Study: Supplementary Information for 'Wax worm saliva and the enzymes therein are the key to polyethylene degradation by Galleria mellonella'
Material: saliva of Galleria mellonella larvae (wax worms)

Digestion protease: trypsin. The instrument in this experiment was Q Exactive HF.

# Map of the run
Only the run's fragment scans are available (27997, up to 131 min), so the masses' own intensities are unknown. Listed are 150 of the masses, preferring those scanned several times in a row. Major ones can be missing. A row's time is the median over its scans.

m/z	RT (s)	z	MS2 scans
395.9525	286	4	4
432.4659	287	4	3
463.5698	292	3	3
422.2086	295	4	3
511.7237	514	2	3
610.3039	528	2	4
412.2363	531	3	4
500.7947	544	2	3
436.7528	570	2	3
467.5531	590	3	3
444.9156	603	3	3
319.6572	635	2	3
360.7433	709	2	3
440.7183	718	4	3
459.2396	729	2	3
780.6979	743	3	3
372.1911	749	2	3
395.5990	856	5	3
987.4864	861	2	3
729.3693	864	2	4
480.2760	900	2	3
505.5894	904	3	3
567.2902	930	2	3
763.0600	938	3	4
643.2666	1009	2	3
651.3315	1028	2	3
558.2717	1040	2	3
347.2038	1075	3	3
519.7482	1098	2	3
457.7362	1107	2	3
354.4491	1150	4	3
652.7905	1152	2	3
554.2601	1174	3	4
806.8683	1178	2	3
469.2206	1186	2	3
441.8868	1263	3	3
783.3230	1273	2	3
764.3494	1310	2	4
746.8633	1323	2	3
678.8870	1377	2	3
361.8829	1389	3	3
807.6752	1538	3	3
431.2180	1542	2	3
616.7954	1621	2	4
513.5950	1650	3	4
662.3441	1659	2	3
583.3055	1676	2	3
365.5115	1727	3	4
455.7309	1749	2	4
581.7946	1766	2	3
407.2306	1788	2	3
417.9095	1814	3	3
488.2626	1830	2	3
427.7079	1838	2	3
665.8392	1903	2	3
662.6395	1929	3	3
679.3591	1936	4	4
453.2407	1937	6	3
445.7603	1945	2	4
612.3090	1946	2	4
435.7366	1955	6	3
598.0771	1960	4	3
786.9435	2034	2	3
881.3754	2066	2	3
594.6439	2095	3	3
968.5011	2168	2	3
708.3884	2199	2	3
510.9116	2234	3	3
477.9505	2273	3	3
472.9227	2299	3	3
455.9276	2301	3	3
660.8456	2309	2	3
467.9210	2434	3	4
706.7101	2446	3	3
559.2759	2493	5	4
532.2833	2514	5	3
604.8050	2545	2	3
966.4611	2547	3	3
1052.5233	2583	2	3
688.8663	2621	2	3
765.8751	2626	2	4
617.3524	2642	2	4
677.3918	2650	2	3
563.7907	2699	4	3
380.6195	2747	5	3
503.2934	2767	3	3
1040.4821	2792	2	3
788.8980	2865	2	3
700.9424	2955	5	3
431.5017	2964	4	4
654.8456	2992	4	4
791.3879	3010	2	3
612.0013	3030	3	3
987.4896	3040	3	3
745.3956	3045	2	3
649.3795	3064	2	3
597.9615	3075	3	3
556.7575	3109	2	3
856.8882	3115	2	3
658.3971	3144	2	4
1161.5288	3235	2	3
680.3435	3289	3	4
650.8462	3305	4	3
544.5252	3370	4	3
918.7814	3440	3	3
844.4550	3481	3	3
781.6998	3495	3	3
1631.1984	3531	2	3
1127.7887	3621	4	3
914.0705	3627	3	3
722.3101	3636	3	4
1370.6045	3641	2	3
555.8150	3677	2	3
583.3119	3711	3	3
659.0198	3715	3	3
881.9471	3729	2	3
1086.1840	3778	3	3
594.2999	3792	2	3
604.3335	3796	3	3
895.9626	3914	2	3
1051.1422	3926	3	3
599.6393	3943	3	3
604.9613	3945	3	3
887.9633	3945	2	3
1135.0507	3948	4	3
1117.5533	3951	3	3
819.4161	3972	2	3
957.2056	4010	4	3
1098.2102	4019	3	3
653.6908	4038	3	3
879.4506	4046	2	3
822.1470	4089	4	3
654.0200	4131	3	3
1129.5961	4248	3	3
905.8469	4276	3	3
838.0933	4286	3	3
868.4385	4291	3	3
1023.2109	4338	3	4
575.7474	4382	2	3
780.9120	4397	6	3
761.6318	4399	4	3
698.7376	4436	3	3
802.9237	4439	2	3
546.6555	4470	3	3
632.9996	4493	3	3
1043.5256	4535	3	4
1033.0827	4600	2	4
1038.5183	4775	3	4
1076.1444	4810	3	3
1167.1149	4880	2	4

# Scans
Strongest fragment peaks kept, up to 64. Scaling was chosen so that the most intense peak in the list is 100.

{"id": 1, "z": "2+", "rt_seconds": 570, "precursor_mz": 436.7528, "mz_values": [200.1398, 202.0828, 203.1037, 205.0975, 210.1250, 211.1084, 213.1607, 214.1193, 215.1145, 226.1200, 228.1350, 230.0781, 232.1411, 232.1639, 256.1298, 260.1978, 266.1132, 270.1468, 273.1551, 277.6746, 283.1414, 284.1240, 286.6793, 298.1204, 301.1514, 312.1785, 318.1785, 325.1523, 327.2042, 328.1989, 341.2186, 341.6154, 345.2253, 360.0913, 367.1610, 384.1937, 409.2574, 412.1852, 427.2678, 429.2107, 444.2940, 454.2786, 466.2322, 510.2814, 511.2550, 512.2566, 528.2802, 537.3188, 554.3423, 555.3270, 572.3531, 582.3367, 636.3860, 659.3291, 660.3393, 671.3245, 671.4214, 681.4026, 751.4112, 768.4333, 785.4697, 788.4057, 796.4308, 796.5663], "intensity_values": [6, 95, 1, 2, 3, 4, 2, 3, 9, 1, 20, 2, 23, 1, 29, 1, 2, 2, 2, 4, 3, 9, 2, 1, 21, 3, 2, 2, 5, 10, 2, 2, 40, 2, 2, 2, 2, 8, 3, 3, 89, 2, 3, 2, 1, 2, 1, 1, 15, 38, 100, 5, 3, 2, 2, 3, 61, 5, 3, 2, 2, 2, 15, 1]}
Shortlist: {"SNVQVIGR": "99%"}
From: apyrase (Apl, A0A3G1T1Q5)
Labelled peaks:
200.1398 VQ-CO internal
202.0828 b(2)
213.1607 VI internal
214.1193 NV internal
215.1145 y(2)-NH3
228.1350 VQ internal
232.1411 y(2)
273.1551 a(3)
283.1414 b(3)-H2O
284.1240 b(3)-NH3
286.6793 y(5)++
301.1514 b(3)
327.2042 VQV internal
328.1989 y(3)-NH3
341.2186 QVI internal
345.2253 y(3)
412.1852 b(4)-NH3
427.2678 y(4)-NH3
429.2107 b(4)
444.2940 y(4)
511.2550 b(5)-NH3
528.2802 b(5)
555.3270 y(5)-NH3
572.3531 y(5)
671.4214 y(6)
768.4333 y(7)-NH3
785.4697 y(7)

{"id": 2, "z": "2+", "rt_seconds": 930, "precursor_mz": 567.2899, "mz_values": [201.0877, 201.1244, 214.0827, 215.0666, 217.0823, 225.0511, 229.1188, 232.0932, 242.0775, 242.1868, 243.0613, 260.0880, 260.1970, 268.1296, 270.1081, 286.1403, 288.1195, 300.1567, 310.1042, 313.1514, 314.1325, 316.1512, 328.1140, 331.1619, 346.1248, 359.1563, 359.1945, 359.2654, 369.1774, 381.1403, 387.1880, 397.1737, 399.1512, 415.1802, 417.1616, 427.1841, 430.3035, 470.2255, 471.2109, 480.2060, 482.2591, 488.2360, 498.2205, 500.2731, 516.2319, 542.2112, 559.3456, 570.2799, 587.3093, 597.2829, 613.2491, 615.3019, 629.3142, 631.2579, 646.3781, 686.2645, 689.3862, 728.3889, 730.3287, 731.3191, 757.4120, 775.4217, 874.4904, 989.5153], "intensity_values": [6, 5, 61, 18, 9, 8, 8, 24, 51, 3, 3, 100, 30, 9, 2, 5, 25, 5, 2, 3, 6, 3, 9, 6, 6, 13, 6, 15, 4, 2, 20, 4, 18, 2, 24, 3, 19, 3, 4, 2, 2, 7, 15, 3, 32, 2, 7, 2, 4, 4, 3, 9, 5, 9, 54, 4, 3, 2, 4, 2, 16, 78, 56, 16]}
Shortlist: {"(cam)-SDVESEAVIK": "85%"}
From: Arylphorin-like (LOC113516215, A0ABM3N0F0)
Labelled peaks:
201.0877 EA internal
201.1244 VE-CO internal
217.0823 ES internal
229.1188 VE internal
232.0932 a(2)
242.0775 b(2)-H2O
242.1868 y(2)-H2O
260.0880 b(2)
260.1970 y(2)
270.1081 SEA-H2O internal
288.1195 SEA internal
300.1567 EAV internal
316.1512 VES internal
328.1140 ESE-H2O internal
331.1619 a(3)
346.1248 ESE internal
359.1563 b(3)
359.2654 y(3)
387.1880 SEAV internal
417.1616 ESEA internal
430.3035 y(4)
559.3456 y(5)
646.3781 y(6)
686.2645 b(6)-H2O
757.4120 y(7)-H2O
775.4217 y(7)
874.4904 y(8)
989.5153 y(9)

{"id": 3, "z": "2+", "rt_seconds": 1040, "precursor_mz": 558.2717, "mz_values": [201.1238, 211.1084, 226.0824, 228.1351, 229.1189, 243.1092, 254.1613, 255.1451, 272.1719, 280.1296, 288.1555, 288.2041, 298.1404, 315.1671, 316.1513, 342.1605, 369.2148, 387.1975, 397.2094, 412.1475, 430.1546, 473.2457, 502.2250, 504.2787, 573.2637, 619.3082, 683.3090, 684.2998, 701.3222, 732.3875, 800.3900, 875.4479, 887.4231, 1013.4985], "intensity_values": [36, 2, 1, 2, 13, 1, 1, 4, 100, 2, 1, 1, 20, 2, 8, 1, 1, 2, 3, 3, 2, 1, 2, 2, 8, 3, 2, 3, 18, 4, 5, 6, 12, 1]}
Shortlist: {"DLSVQADDPR": "99%"}
From: Phenoloxidase subunit 2 (Q6UEH6)
Labelled peaks:
201.1238 a(2)
211.1084 b(2)-H2O
228.1351 VQ internal
229.1189 b(2)
254.1613 y(2)-H2O
255.1451 y(2)-NH3
272.1719 y(2)
288.1555 a(3)
298.1404 b(3)-H2O
315.1671 SVQ internal
316.1513 b(3)
342.1605 y(6)-H2O++
387.1975 y(3)
397.2094 b(4)-H2O
430.1546 QADD internal
502.2250 y(4)
573.2637 y(5)
683.3090 y(6)-H2O
684.2998 y(6)-NH3
701.3222 y(6)
800.3900 y(7)
887.4231 y(8)

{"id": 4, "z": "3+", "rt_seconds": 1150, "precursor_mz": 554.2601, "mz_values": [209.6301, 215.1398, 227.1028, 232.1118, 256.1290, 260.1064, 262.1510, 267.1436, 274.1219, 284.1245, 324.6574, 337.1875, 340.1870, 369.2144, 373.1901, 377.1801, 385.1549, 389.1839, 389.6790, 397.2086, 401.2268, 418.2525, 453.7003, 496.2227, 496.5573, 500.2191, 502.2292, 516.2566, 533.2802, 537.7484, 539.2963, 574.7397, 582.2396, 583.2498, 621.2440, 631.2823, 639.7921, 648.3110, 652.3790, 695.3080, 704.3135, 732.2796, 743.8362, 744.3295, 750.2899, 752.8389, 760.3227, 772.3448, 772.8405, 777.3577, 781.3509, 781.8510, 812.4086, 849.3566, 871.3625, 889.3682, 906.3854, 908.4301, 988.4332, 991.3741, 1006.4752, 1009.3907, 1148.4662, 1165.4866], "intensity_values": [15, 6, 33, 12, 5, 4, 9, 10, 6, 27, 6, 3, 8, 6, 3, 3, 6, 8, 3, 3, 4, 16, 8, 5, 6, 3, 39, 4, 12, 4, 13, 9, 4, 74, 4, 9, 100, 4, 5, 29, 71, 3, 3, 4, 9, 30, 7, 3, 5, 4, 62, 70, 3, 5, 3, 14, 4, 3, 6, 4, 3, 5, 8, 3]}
Shortlist: {"VGPEIC(cam)VEEDDSRR": "99%"}
From: Apolipophorin isoform X1 (LOC113521068, A0A6J1X726)
Labelled peaks:
209.6301 y(3)++
227.1028 PE internal
232.1118 C(cam)V-CO internal
260.1064 C(cam)V internal
267.1436 y(4)++
274.1219 IC(cam) internal
284.1245 GPE internal
324.6574 y(5)++
340.1870 PEI internal
373.1901 IC(cam)V internal
397.2086 GPEI internal
401.2268 y(3)-NH3
418.2525 y(3)
453.7003 y(7)++
500.2191 PEIC(cam) internal
502.2292 y(12)+++
516.2566 y(4)-NH3
533.2802 y(4)
574.7397 y(9)-NH3++
583.2498 y(9)++
631.2823 y(5)-NH3
639.7921 y(10)++
648.3110 y(5)
695.3080 y(11)-H2O++
704.3135 y(11)++
743.8362 b(13)++
744.3295 y(12)-NH3++
752.8389 y(12)++
760.3227 y(6)-NH3
772.3448 y(13)-H2O++
772.8405 y(13)-NH3++
777.3577 y(6)
781.3509 y(13)++
781.8510 y(13)++ iso1
889.3682 y(7)-NH3
906.3854 y(7)
988.4332 y(8)-NH3
1148.4662 y(9)-NH3
1165.4866 y(9)

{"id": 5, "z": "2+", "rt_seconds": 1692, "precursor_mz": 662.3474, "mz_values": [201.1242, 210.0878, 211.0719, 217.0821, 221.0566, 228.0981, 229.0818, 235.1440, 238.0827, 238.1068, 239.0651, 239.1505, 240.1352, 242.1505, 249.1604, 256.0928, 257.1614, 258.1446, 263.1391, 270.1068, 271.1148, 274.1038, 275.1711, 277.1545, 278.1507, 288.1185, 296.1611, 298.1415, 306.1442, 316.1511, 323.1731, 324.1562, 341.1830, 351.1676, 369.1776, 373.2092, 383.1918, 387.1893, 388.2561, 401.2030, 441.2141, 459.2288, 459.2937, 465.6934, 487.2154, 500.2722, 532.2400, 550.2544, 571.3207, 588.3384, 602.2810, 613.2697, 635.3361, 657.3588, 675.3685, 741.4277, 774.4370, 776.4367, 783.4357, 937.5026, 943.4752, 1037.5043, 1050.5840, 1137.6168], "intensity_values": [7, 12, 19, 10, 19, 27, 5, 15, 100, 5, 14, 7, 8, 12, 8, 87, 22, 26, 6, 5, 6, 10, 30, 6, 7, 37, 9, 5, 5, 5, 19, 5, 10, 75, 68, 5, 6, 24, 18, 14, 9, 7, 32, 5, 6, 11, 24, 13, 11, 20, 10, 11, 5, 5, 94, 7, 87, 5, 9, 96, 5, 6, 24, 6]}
Shortlist: {"(cam)-ESLYVSEAIQK": "75%", "E(cam)SLYVSEAIQK": "15%"}
From: Alaserpin isoform X7 (LOC113511617, A0A6J1WD23)
Labelled peaks under the best match:
201.1242 SL internal
217.0821 SE internal
235.1440 YV-CO internal
242.1505 IQ internal
249.1604 LY-CO internal
256.0928 b(2)-H2O
257.1614 y(2)-H2O
258.1446 y(2)-NH3
263.1391 YV internal
270.1068 SEA-H2O internal
274.1038 b(2)
275.1711 y(2)
277.1545 LY internal
288.1185 SEA internal
298.1415 VSE-H2O internal
316.1511 VSE internal
369.1776 b(3)-H2O
387.1893 b(3)
388.2561 y(3)
401.2030 SEAI internal
459.2937 y(4)
532.2400 b(4)-H2O
550.2544 b(4)
588.3384 y(5)
657.3588 y(6)-H2O
675.3685 y(6)
774.4370 y(7)
937.5026 y(8)
1050.5840 y(9)
1137.6168 y(10)

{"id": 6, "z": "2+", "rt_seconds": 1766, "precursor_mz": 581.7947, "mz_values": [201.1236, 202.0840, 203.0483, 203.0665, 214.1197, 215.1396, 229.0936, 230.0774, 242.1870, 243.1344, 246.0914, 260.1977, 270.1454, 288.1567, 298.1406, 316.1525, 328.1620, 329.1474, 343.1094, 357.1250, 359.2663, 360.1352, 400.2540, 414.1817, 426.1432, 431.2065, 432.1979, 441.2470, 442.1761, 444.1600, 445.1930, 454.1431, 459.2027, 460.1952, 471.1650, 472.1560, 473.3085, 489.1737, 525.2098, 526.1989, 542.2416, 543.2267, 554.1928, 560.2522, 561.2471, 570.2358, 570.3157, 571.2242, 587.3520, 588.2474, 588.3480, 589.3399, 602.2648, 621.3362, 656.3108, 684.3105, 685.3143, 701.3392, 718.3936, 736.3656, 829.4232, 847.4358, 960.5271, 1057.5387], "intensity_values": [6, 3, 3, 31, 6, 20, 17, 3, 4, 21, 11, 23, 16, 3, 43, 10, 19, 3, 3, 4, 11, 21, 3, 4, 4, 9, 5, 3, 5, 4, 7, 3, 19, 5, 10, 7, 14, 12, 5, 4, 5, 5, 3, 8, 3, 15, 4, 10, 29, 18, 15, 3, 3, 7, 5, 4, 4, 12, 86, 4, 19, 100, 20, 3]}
Shortlist: {"DSLEMNNVIK": "99%"}
From: Basic juvenile hormone-suppressible protein 1 (LOC113509921, A0A6J1WF64)
Labelled peaks:
201.1236 SL internal
203.0665 b(2)
214.1197 NV internal
215.1396 LE-CO internal
229.0936 NN internal
242.1870 y(2)-H2O
243.1344 LE internal
246.0914 MN internal
260.1977 y(2)
288.1567 a(3)
298.1406 b(3)-H2O
316.1525 b(3)
328.1620 NNV internal
359.2663 y(3)
360.1352 MNN internal
441.2470 NNVI internal
445.1930 b(4)
459.2027 MNNV internal
473.3085 y(4)
489.1737 EMNN internal
587.3520 y(5)
718.3936 y(6)
829.4232 y(7)-H2O
847.4358 y(7)
960.5271 y(8)

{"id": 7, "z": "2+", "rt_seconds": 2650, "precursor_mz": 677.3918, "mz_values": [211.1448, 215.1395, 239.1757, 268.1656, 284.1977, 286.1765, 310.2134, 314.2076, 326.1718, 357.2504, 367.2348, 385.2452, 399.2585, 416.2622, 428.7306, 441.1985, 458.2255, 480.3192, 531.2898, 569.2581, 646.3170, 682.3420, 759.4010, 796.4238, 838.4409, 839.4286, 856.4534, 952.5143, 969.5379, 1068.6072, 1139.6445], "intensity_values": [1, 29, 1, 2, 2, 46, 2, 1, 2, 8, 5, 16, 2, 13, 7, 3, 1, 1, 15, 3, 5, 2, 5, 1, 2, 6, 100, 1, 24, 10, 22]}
Shortlist: {"TIAVIPLDDQIR": "99%"}
From: Scolexin (SCA, A0A3G1T190)
Labelled peaks:
211.1448 IP internal
215.1395 b(2)
268.1656 b(3)-H2O
284.1977 IAV internal
286.1765 b(3)
310.2134 VIP internal
326.1718 PLD internal
357.2504 a(4)
367.2348 b(4)-H2O
385.2452 b(4)
416.2622 y(3)
428.7306 y(7)++
441.1985 PLDD internal
480.3192 b(5)-H2O
531.2898 y(4)
569.2581 PLDDQ internal
646.3170 y(5)
682.3420 PLDDQI internal
759.4010 y(6)
838.4409 y(7)-H2O
839.4286 y(7)-NH3
856.4534 y(7)
952.5143 y(8)-NH3
969.5379 y(8)
1068.6072 y(9)
1139.6445 y(10)

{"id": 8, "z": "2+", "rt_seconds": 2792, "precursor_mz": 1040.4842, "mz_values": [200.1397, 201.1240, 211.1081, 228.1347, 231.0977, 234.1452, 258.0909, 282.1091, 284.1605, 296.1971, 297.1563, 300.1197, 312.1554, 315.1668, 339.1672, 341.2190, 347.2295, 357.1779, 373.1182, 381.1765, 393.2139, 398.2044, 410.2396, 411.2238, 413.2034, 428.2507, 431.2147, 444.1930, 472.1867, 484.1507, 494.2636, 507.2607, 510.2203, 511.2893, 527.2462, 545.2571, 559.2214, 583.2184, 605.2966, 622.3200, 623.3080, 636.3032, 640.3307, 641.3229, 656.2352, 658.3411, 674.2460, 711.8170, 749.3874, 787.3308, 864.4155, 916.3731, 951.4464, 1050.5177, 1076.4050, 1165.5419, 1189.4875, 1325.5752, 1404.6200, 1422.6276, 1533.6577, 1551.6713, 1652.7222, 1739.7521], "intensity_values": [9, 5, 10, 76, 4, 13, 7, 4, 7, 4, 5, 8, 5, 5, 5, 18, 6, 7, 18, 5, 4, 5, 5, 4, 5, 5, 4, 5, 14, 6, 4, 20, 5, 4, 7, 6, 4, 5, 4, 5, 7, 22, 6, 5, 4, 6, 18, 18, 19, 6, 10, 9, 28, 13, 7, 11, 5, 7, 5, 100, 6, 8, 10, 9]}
Shortlist: {"LNLSTEPC(cam)DVSDIEC(cam)ISK": "99%"}
From: Juvenile hormone binding protein (Q8ITP4)
Labelled peaks:
200.1397 a(2)
201.1240 LS internal
211.1081 b(2)-NH3
228.1347 b(2)
231.0977 TE internal
234.1452 y(2)
258.0909 PC(cam) internal
297.1563 NLS-H2O internal
315.1668 NLS internal
341.2190 b(3)
347.2295 y(3)
373.1182 PC(cam)D internal
410.2396 b(4)-H2O
411.2238 b(4)-NH3
428.2507 b(4)
431.2147 LSTE internal
472.1867 PC(cam)DV internal
507.2607 y(4)
511.2893 b(5)-H2O
559.2214 PC(cam)DVS internal
636.3032 y(5)
640.3307 b(6)-H2O
658.3411 b(6)
674.2460 PC(cam)DVSD internal
711.8170 y(12)++
749.3874 y(6)
864.4155 y(7)
951.4464 y(8)
1050.5177 y(9)
1165.5419 y(10)
1325.5752 y(11)
1404.6200 y(12)-H2O
1422.6276 y(12)
1533.6577 y(13)-H2O
1551.6713 y(13)
1652.7222 y(14)
1739.7521 y(15)

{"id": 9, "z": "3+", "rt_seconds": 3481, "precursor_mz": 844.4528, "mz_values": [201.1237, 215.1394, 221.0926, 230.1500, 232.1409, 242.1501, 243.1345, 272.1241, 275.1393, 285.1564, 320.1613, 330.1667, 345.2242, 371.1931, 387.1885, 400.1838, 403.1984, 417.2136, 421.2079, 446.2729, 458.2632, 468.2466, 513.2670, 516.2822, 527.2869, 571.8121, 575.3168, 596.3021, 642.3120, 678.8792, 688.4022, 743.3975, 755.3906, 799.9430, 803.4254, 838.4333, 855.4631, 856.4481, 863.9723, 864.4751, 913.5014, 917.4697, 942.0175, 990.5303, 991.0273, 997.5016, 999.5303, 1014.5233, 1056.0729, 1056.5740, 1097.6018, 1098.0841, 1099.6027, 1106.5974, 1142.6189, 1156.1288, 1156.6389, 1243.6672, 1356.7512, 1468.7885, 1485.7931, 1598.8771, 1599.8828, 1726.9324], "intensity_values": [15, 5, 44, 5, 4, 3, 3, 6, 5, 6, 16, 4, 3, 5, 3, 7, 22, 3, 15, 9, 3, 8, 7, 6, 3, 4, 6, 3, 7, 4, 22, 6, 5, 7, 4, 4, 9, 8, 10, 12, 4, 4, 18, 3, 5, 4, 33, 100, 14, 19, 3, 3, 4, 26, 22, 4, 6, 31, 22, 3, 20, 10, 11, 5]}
Shortlist: {"GYVTIDGVQLELTKPNDIETLGR": "99%"}
From: Basic juvenile hormone-suppressible protein 2-like (LOC113516016, A0A6J1WMG8)
Labelled peaks:
201.1237 VT internal
215.1394 TI internal
221.0926 b(2)
230.1500 TK internal
232.1409 y(2)
242.1501 QL internal
243.1345 LE internal
272.1241 DGV internal
285.1564 GVQ internal
320.1613 b(3)
330.1667 TID internal
345.2242 y(3)
371.1931 QLE internal
387.1885 TIDG internal
400.1838 DGVQ internal
403.1984 b(4)-H2O
421.2079 b(4)
446.2729 y(4)
516.2822 b(5)-H2O
571.8121 y(10)++
575.3168 y(5)
678.8792 y(12)++
688.4022 y(6)
743.3975 y(13)++
799.9430 y(14)++
803.4254 y(7)
855.4631 y(15)-NH3++
856.4481 b(16)-NH3++
863.9723 y(15)++
864.4751 y(15)++ iso1
913.5014 y(16)++
917.4697 y(8)
942.0175 y(17)++
990.5303 y(18)-H2O++
991.0273 y(18)-H2O++ iso1
997.5016 y(9)-NH3
999.5303 y(18)++
1014.5233 y(9)
1056.0729 y(19)++
1056.5740 y(19)++ iso1
1098.0841 y(20)-NH3++
1106.5974 y(20)++
1142.6189 y(10)
1156.1288 y(21)++
1156.6389 y(21)++ iso1
1243.6672 y(11)
1356.7512 y(12)
1485.7931 y(13)
1598.8771 y(14)
1599.8828 y(14) iso1
1726.9324 y(15)

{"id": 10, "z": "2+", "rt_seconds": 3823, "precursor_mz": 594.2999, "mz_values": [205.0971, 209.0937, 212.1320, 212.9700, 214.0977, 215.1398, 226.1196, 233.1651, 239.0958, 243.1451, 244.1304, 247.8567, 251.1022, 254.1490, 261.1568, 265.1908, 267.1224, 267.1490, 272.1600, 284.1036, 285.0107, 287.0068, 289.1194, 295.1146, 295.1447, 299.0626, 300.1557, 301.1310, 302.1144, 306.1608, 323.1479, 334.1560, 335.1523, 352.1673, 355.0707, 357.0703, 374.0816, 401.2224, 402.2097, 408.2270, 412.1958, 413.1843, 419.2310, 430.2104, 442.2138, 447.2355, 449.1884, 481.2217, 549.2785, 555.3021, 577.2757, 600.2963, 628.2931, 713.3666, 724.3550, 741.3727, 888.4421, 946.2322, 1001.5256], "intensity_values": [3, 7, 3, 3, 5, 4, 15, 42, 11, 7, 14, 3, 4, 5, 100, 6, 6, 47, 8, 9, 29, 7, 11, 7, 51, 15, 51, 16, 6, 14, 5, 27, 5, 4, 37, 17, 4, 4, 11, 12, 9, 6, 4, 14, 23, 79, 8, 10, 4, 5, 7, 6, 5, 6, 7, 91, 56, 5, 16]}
Shortlist: {"GELFFFWNK": "99%"}
From: Acidic juvenile hormone-suppressible protein 1 (LOC113516266, A0ABM3N002)
Labelled peaks:
243.1451 y(2)-H2O
244.1304 y(2)-NH3
261.1568 y(2)
267.1490 FF-CO internal
272.1600 a(3)
295.1447 FF internal
300.1557 b(3)
301.1310 WN internal
306.1608 FW-CO internal
334.1560 FW internal
408.2270 LFF internal
430.2104 y(3)-NH3
442.2138 FFF internal
447.2355 y(3)
481.2217 FFW internal
577.2757 y(4)-NH3
628.2931 FFFW internal
888.4421 y(6)
1001.5256 y(7)

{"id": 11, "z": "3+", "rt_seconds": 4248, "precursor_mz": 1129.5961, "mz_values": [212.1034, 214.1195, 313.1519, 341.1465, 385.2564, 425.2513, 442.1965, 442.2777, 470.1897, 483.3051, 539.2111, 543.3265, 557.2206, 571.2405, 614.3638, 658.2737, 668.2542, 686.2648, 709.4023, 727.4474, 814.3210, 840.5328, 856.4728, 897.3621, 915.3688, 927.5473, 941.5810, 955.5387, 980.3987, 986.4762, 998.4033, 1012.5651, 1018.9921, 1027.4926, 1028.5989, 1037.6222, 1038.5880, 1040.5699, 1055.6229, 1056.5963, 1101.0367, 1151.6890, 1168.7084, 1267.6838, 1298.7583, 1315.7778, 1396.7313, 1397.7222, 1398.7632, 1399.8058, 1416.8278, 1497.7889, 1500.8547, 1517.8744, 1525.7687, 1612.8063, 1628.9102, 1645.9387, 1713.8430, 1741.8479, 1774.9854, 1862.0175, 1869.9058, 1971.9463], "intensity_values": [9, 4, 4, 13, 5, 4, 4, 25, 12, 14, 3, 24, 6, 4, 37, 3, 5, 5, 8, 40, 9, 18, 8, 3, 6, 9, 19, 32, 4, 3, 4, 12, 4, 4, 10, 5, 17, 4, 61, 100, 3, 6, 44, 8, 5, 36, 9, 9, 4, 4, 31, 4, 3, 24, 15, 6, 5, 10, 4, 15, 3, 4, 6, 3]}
Shortlist: {"NVIRPEFVTPNEESEQTTFINTILATGPIR": "99%"}
From: Endoribonuclease CG2145-like (LOC113518102, A0A6J1WSG1)
Labelled peaks:
212.1034 PN internal
214.1195 b(2)
313.1519 TPN internal
341.1465 PNE internal
385.2564 y(3)
425.2513 y(4)-NH3
442.1965 TPNE internal
442.2777 y(4)
470.1897 PNEE internal
483.3051 b(4)
543.3265 y(5)
557.2206 PNEES internal
614.3638 y(6)
686.2648 PNEESE internal
709.4023 b(6)
727.4474 y(7)
840.5328 y(8)
856.4728 b(7)
927.5473 a(8)
941.5810 y(9)
955.5387 b(8)
1027.4926 b(18)-H2O++
1028.5989 a(9)
1037.6222 y(10)-H2O
1055.6229 y(10)
1056.5963 b(9)
1101.0367 b(19)-H2O++
1151.6890 y(11)-NH3
1168.7084 y(11)
1267.6838 b(11)
1298.7583 y(12)-NH3
1315.7778 y(12)
1396.7313 b(12)
1399.8058 y(13)-NH3
1416.8278 y(13)
1500.8547 y(14)-NH3
1517.8744 y(14)
1525.7687 b(13)
1612.8063 b(14)
1628.9102 y(15)-NH3
1645.9387 y(15)
1713.8430 a(15)
1741.8479 b(15)
1774.9854 y(16)
1862.0175 y(17)
1869.9058 b(16)

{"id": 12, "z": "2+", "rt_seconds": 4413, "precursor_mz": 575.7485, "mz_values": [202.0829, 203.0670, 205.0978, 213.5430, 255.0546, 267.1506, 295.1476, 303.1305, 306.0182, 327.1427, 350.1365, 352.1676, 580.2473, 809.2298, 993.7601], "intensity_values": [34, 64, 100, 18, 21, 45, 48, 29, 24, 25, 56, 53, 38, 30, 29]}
Shortlist: {"SDFFTSNFW": "99%"}
From: Insecticyanin-A-like (LOC113522219, A0ABM3MZ02)
Labelled peaks:
202.0829 SN internal
203.0670 b(2)
205.0978 y(1)
303.1305 TSN internal
350.1365 b(3)
352.1676 y(2)
580.2473 b(5)-H2O

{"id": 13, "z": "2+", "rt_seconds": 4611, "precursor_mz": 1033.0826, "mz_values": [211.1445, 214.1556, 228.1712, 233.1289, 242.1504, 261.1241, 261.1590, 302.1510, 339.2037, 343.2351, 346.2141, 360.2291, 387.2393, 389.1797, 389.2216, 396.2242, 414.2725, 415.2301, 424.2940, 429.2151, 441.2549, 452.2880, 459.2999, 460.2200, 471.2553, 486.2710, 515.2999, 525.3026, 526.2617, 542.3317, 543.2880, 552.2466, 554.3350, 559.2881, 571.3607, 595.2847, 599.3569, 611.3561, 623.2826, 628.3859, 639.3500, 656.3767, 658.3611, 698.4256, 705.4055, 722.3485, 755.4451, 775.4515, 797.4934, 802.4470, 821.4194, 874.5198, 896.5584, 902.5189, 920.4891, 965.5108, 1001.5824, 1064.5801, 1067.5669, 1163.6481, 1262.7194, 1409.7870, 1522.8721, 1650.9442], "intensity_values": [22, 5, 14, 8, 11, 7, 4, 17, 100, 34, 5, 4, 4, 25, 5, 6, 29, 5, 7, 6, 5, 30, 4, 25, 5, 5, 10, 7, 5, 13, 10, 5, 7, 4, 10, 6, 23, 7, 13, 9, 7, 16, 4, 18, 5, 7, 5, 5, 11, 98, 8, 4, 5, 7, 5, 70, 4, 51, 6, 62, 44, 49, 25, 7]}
Shortlist: {"GFPLQLFVVVYPYQAPVK": "99%"}
From: Arylphorin (LOC113516268, Q24995)
Labelled peaks:
211.1445 PL internal
214.1556 LQ-CO internal
228.1712 y(2)-H2O
233.1289 YP-CO internal
242.1504 LQ internal
261.1241 YP internal
261.1590 LF internal
302.1510 b(3)
339.2037 PLQ internal
343.2351 y(3)
346.2141 FVV internal
360.2291 LFV internal
389.2216 QLF internal
396.2242 QAPV internal
414.2725 y(4)
452.2880 PLQL internal
459.2999 LFVV internal
460.2200 PYQA internal
486.2710 FPLQ internal
525.3026 y(5)-NH3
542.3317 y(5)
552.2466 YPYQ internal
599.3569 PLQLF internal
628.3859 a(6)
639.3500 b(6)-NH3
656.3767 b(6)
698.4256 PLQLFV internal
802.4470 y(7)
874.5198 a(8)
902.5189 b(8)
965.5108 y(8)
1001.5824 b(9)
1064.5801 y(9)
1163.6481 y(10)
1262.7194 y(11)
1409.7870 y(12)
1522.8721 y(13)
1650.9442 y(14)

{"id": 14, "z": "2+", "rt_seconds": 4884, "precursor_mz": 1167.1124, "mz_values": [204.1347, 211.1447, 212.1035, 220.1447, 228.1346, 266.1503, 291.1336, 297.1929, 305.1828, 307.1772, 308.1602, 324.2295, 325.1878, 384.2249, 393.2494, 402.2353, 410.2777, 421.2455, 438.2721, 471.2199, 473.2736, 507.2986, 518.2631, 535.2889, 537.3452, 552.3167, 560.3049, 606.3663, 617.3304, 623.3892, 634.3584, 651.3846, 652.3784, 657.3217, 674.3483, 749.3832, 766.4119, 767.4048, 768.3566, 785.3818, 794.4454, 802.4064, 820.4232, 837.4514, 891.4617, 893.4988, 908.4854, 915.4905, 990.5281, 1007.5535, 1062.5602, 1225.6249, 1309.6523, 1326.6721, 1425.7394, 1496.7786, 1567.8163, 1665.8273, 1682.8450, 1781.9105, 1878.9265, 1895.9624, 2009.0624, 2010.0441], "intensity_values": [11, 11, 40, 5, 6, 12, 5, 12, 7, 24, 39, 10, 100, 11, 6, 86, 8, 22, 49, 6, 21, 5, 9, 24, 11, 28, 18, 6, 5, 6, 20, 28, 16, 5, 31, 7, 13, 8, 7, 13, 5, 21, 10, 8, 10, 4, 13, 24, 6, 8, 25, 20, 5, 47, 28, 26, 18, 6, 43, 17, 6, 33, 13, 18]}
Shortlist: {"NPLLNVDAAVTYFLQNSAPTGK": "99%"}
From: Chitinase-like protein EN03 isoform X1 (LOC113519442, A0A6J1X3D8)
Labelled peaks:
204.1347 y(2)
211.1447 PL internal
212.1035 b(2)
228.1346 LN internal
297.1929 a(3)
305.1828 y(3)
307.1772 b(3)-H2O
308.1602 b(3)-NH3
324.2295 PLL internal
325.1878 b(3)
384.2249 y(4)-H2O
402.2353 y(4)
410.2777 a(4)
421.2455 b(4)-NH3
438.2721 b(4)
473.2736 y(5)
535.2889 b(5)-NH3
552.3167 b(5)
560.3049 y(6)
623.3892 a(6)
634.3584 b(6)-NH3
651.3846 b(6)
657.3217 y(7)-NH3
674.3483 y(7)
749.3832 b(7)-NH3
766.4119 b(7)
785.3818 y(8)-NH3
802.4064 y(8)
820.4232 b(8)-NH3
837.4514 b(8)
891.4617 y(17)++
908.4854 b(9)
915.4905 y(9)
990.5281 b(10)-NH3
1007.5535 b(10)
1062.5602 y(10)
1225.6249 y(11)
1309.6523 y(12)-NH3
1326.6721 y(12)
1425.7394 y(13)
1496.7786 y(14)
1567.8163 y(15)
1665.8273 y(16)-NH3
1682.8450 y(16)
1781.9105 y(17)
1878.9265 y(18)-NH3
1895.9624 y(18)

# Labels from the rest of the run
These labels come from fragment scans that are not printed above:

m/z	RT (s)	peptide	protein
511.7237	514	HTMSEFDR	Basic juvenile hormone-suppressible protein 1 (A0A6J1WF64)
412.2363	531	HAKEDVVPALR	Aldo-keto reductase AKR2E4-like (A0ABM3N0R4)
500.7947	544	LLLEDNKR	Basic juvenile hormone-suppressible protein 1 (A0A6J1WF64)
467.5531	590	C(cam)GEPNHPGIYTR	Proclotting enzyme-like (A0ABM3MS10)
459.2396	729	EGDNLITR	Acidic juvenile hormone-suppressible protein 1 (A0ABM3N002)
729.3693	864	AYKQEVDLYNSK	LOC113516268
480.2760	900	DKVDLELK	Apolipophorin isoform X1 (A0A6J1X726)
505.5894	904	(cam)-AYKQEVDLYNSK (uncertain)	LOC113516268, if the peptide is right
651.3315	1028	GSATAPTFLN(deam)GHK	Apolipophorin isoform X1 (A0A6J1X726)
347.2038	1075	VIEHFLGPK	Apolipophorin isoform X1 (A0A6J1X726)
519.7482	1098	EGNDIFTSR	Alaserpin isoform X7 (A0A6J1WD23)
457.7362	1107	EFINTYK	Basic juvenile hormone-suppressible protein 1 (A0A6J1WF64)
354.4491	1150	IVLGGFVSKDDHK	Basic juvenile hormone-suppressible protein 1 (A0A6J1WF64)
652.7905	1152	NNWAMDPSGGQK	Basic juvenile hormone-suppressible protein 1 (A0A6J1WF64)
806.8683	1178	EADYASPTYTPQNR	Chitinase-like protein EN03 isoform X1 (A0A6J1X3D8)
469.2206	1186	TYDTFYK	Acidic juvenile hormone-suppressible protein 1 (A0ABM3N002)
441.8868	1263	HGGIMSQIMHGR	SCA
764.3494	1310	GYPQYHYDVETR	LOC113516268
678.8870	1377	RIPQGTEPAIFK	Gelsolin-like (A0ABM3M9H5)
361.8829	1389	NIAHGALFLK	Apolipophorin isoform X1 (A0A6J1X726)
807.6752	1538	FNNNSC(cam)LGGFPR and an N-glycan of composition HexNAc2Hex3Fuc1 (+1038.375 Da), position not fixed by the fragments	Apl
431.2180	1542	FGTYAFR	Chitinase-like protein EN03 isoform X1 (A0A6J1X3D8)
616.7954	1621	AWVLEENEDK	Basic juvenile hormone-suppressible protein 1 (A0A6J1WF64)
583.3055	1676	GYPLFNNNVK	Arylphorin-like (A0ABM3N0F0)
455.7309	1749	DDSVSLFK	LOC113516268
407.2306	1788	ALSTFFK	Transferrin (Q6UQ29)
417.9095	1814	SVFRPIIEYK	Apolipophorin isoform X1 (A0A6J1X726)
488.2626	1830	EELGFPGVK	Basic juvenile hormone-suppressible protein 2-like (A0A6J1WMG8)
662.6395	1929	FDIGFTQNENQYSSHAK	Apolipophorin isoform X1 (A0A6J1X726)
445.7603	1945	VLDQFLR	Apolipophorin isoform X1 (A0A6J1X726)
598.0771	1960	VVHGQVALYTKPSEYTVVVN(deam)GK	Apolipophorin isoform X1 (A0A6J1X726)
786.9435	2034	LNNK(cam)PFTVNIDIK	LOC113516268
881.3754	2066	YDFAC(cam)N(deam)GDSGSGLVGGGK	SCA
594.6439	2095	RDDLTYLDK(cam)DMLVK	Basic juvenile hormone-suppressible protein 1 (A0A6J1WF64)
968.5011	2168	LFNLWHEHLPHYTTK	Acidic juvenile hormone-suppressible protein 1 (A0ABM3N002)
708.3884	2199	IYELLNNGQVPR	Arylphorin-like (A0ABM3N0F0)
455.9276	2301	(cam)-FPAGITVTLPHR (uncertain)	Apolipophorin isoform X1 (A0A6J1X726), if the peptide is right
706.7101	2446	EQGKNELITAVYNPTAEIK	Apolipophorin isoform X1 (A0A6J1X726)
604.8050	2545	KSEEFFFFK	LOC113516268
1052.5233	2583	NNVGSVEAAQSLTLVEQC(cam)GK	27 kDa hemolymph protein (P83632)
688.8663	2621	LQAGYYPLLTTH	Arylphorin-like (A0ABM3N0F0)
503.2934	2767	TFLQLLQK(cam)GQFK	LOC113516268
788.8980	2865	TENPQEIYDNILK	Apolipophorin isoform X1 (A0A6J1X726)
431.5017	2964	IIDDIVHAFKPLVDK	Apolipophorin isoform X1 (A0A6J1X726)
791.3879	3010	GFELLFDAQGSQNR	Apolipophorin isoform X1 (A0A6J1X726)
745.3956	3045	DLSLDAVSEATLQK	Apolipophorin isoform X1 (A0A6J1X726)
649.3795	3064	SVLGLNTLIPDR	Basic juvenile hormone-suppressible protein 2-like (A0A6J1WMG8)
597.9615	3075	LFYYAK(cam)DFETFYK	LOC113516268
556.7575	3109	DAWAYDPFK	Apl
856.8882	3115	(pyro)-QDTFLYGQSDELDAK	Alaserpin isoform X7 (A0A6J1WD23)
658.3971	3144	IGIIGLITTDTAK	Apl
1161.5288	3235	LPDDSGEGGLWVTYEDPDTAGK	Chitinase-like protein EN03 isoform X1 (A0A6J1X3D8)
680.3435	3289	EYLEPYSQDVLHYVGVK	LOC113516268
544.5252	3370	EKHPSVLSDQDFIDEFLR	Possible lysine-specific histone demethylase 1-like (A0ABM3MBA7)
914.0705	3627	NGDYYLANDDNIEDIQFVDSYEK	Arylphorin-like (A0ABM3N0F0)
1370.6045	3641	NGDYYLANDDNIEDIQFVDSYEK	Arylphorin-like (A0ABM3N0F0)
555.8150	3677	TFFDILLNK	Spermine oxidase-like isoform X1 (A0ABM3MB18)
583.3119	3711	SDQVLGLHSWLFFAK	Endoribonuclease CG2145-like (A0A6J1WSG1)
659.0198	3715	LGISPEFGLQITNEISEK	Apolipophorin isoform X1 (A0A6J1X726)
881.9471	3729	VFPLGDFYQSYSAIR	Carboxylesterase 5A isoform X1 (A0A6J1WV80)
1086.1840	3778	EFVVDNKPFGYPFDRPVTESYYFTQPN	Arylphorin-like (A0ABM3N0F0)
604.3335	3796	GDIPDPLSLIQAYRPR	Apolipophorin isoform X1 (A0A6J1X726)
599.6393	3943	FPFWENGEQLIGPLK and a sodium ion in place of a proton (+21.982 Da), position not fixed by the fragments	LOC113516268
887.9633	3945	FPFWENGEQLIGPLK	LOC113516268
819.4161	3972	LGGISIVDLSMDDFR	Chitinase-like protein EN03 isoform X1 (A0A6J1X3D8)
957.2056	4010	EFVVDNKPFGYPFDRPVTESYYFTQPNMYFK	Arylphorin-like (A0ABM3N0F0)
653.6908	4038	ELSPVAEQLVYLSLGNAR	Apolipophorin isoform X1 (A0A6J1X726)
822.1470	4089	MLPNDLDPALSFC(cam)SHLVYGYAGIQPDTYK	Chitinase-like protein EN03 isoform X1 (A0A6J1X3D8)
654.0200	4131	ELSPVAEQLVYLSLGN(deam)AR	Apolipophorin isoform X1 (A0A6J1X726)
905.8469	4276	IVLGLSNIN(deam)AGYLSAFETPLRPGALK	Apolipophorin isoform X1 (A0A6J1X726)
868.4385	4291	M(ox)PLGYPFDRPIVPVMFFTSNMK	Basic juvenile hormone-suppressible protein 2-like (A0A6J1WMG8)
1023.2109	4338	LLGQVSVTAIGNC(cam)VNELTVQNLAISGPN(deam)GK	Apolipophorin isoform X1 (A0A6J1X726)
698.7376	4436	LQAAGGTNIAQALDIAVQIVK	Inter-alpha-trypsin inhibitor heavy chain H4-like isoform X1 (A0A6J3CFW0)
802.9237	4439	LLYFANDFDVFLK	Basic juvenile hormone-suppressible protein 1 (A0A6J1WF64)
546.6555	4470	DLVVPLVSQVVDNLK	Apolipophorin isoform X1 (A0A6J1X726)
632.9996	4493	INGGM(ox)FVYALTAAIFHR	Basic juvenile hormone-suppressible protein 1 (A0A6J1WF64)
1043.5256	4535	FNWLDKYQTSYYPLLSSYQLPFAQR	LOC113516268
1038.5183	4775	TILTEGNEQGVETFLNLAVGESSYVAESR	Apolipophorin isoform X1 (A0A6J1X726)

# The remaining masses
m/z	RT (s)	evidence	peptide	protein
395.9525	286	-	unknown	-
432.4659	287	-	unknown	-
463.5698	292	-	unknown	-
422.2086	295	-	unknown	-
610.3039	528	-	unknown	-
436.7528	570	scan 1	SNVQVIGR	Apl
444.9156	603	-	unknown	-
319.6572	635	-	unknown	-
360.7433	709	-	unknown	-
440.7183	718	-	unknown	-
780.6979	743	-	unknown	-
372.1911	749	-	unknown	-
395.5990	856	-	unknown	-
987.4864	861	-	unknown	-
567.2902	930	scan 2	(cam)-SDVESEAVIK	Arylphorin-like (A0ABM3N0F0)
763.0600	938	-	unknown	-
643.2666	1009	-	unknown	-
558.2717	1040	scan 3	DLSVQADDPR	Phenoloxidase subunit 2 (Q6UEH6)
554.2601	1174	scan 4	VGPEIC(cam)VEEDDSRR	Apolipophorin isoform X1 (A0A6J1X726)
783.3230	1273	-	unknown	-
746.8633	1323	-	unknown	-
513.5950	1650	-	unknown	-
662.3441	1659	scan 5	(cam)-ESLYVSEAIQK (site uncertain)	Alaserpin isoform X7 (A0A6J1WD23)
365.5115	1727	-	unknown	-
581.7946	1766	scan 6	DSLEMNNVIK	Basic juvenile hormone-suppressible protein 1 (A0A6J1WF64)
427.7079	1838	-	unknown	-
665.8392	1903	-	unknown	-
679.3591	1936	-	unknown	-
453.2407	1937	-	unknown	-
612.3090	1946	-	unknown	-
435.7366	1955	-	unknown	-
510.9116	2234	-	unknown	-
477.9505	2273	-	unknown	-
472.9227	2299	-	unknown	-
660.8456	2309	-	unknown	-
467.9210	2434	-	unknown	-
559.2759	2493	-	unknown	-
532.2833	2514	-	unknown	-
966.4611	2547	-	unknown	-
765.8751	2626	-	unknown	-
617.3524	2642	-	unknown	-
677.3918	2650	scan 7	TIAVIPLDDQIR	SCA
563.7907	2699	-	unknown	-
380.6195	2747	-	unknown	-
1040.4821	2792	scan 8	LNLSTEPC(cam)DVSDIEC(cam)ISK	Juvenile hormone binding protein (Q8ITP4)
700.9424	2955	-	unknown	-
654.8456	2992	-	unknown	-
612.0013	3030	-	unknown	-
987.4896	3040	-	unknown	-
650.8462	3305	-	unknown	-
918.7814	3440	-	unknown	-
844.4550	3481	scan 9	GYVTIDGVQLELTKPNDIETLGR	Basic juvenile hormone-suppressible protein 2-like (A0A6J1WMG8)
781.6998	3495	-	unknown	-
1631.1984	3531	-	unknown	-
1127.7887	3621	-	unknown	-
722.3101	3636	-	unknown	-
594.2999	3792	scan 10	GELFFFWNK	Acidic juvenile hormone-suppressible protein 1 (A0ABM3N002)
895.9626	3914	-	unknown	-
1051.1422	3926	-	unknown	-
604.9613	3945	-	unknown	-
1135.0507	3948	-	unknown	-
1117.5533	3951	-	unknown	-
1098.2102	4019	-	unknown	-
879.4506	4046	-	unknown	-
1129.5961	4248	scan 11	NVIRPEFVTPNEESEQTTFINTILATGPIR	Endoribonuclease CG2145-like (A0A6J1WSG1)
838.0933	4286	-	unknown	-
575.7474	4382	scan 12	SDFFTSNFW	Insecticyanin-A-like (A0ABM3MZ02)
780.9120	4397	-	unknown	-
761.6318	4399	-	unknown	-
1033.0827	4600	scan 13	GFPLQLFVVVYPYQAPVK	LOC113516268
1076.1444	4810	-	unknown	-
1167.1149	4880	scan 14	NPLLNVDAAVTYFLQNSAPTGK	Chitinase-like protein EN03 isoform X1 (A0A6J1X3D8)

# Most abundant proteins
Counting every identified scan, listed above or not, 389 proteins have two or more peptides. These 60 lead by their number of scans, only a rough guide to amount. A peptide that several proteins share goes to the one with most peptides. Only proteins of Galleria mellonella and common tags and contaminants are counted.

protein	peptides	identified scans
Apolipophorin isoform X1 (LOC113521068, A0A6J1X726)	382	1512
Arylphorin (LOC113516268, Q24995)	210	1372
Arylphorin-like (LOC113516215, A0ABM3N0F0)	120	791
Basic juvenile hormone-suppressible protein 1 (LOC113509921, A0A6J1WF64)	142	786
Acidic juvenile hormone-suppressible protein 1 (LOC113516266, A0ABM3N002)	107	553
apyrase (Apl, A0A3G1T1Q5)	64	289
Chitinase-like protein EN03 isoform X1 (LOC113519442, A0A6J1X3D8)	51	243
Transferrin (LOC113509694, Q6UQ29)	55	218
Basic juvenile hormone-suppressible protein 2-like (LOC113516016, A0A6J1WMG8)	68	202
Alaserpin isoform X7 (LOC113511617, A0A6J1WD23)	37	155
Inter-alpha-trypsin inhibitor heavy chain H4-like isoform X1 (LOC113522488, A0A6J3CFW0)	51	111
Aldo-keto reductase AKR2E4-like (LOC113514035, A0ABM3N0R4)	27	102
Possible lysine-specific histone demethylase 1-like (LOC113514762, A0ABM3MBA7)	27	97
Apolipophorin-3 (P80703)	24	96
Scolexin (SCA, A0A3G1T190)	22	96
27 kDa hemolymph protein (P83632)	23	90
Uncharacterized protein LOC128202462 (LOC128202462, A0ABM3N5V9)	31	83
Juvenile hormone binding protein (Q8ITP4)	25	83
Phenoloxidase subunit 2 (Q6UEH6)	39	74
Juvenile hormone-binding protein-like (LOC113509632, A0A6J1W7P3)	18	72
tyrosinase (LOC113517945, A0ABM3MJW3)	34	70
Carboxylic ester hydrolase (LOC113509382, A0ABM3MDG1)	33	66
LOW QUALITY PROTEIN: uncharacterized protein LOC113519879 (LOC113519879, A0ABM3MZ11)	38	50
Malic enzyme (LOC113518815, A0A6J1WUN0)	25	50
Hemocytin (LOC113515727, A0ABM3N1K1)	44	48
Gelsolin-like (LOC116413049, A0ABM3M9H5)	23	44
Hemolin (C7ASJ3)	24	43
Phenoloxidase-activating factor 2 (LOC113510063, A0A6J1W8N1)	18	43
Ommochrome-binding protein-like (LOC113515377, A0A6J1WT18)	18	43
Carboxylesterase 5A isoform X1 (LOC113518862, A0A6J1WV80)	24	40
Endoribonuclease CG2145-like (LOC113518102, A0A6J1WSG1)	18	39
Ferritin (LOC113510017, A0A6J3C1B1)	13	39
Lysozyme (P82174)	17	33
Peptidoglycan-recognition protein (LOC113519541, A0ABM3MX55)	14	32
Collagenase-like (LOC113519300, A0ABM3N6K4)	14	30
Uncharacterized protein LOC113510482 (LOC113510482, A0A6J1WG68)	25	29
Carboxylic ester hydrolase (LOC113510374, A0ABM3MJ07)	19	29
Insecticyanin-A-like (LOC113522219, A0ABM3MZ02)	12	29
Keratin, type II cytoskeletal 1 (KRT1, P04264, Homo sapiens), a common contaminant	20	28
Uncharacterized protein LOC113523409 (LOC113523409, A0ABM3N6Z2)	16	27
Tubulin beta chain (LOC113511197, A0A6J1WHZ4)	16	27
Aldehyde oxidase 3 (A0A7S9CF82)	21	26
Beta-1,3-glucan-binding protein 1 (bgrp1, Q0E666)	20	26
Heat shock 70 kDa protein cognate 4 (LOC113522937, A0A6J1X5C5)	20	26
Isocitrate dehydrogenase [NADP] (LOC113517270, A0A6J1WXJ4)	21	25
Actin 3 (Act3, A0A3G1T170)	16	25
transketolase (LOC113520342, A0A6J1X5I7)	19	24
Beta-1,3-glucan-binding protein-like (LOC113520075, A0ABM3N5X0)	17	24
Serpin B8-like (LOC113512298, A0A6J1WET7)	17	24
Heat shock protein 83 (HSP90, A0A3G1T1C6)	19	23
Lipase 3-like (LOC113510451, A0A6J1W9E7)	16	23
Beta-galactosidase (LOC113517594, A0ABM3MGP1)	15	23
Ferritin (LOC113510018, A0A6J1W8Q2)	9	23
N-acyl-aliphatic-L-amino acid amidohydrolase (LOC113517147, A0ABM3MVU0)	13	22
Spermine oxidase-like isoform X1 (LOC113510349, A0ABM3MB18)	10	22
Tubulin alpha chain (LOC113521067, A0A6J1X094)	12	21
Aldehyde dehydrogenase 1A1-like (LOC113512475, A0A6J1WEK4)	17	20
Chymotrypsin-C-like (LOC113512770, A0ABM3MEE9)	14	20
Cathepsin D (LOC113509730, A0A6J1WFY8)	12	20
EGF-like domain-containing protein (LOC113523011, A0A6J3C0D9)	11	20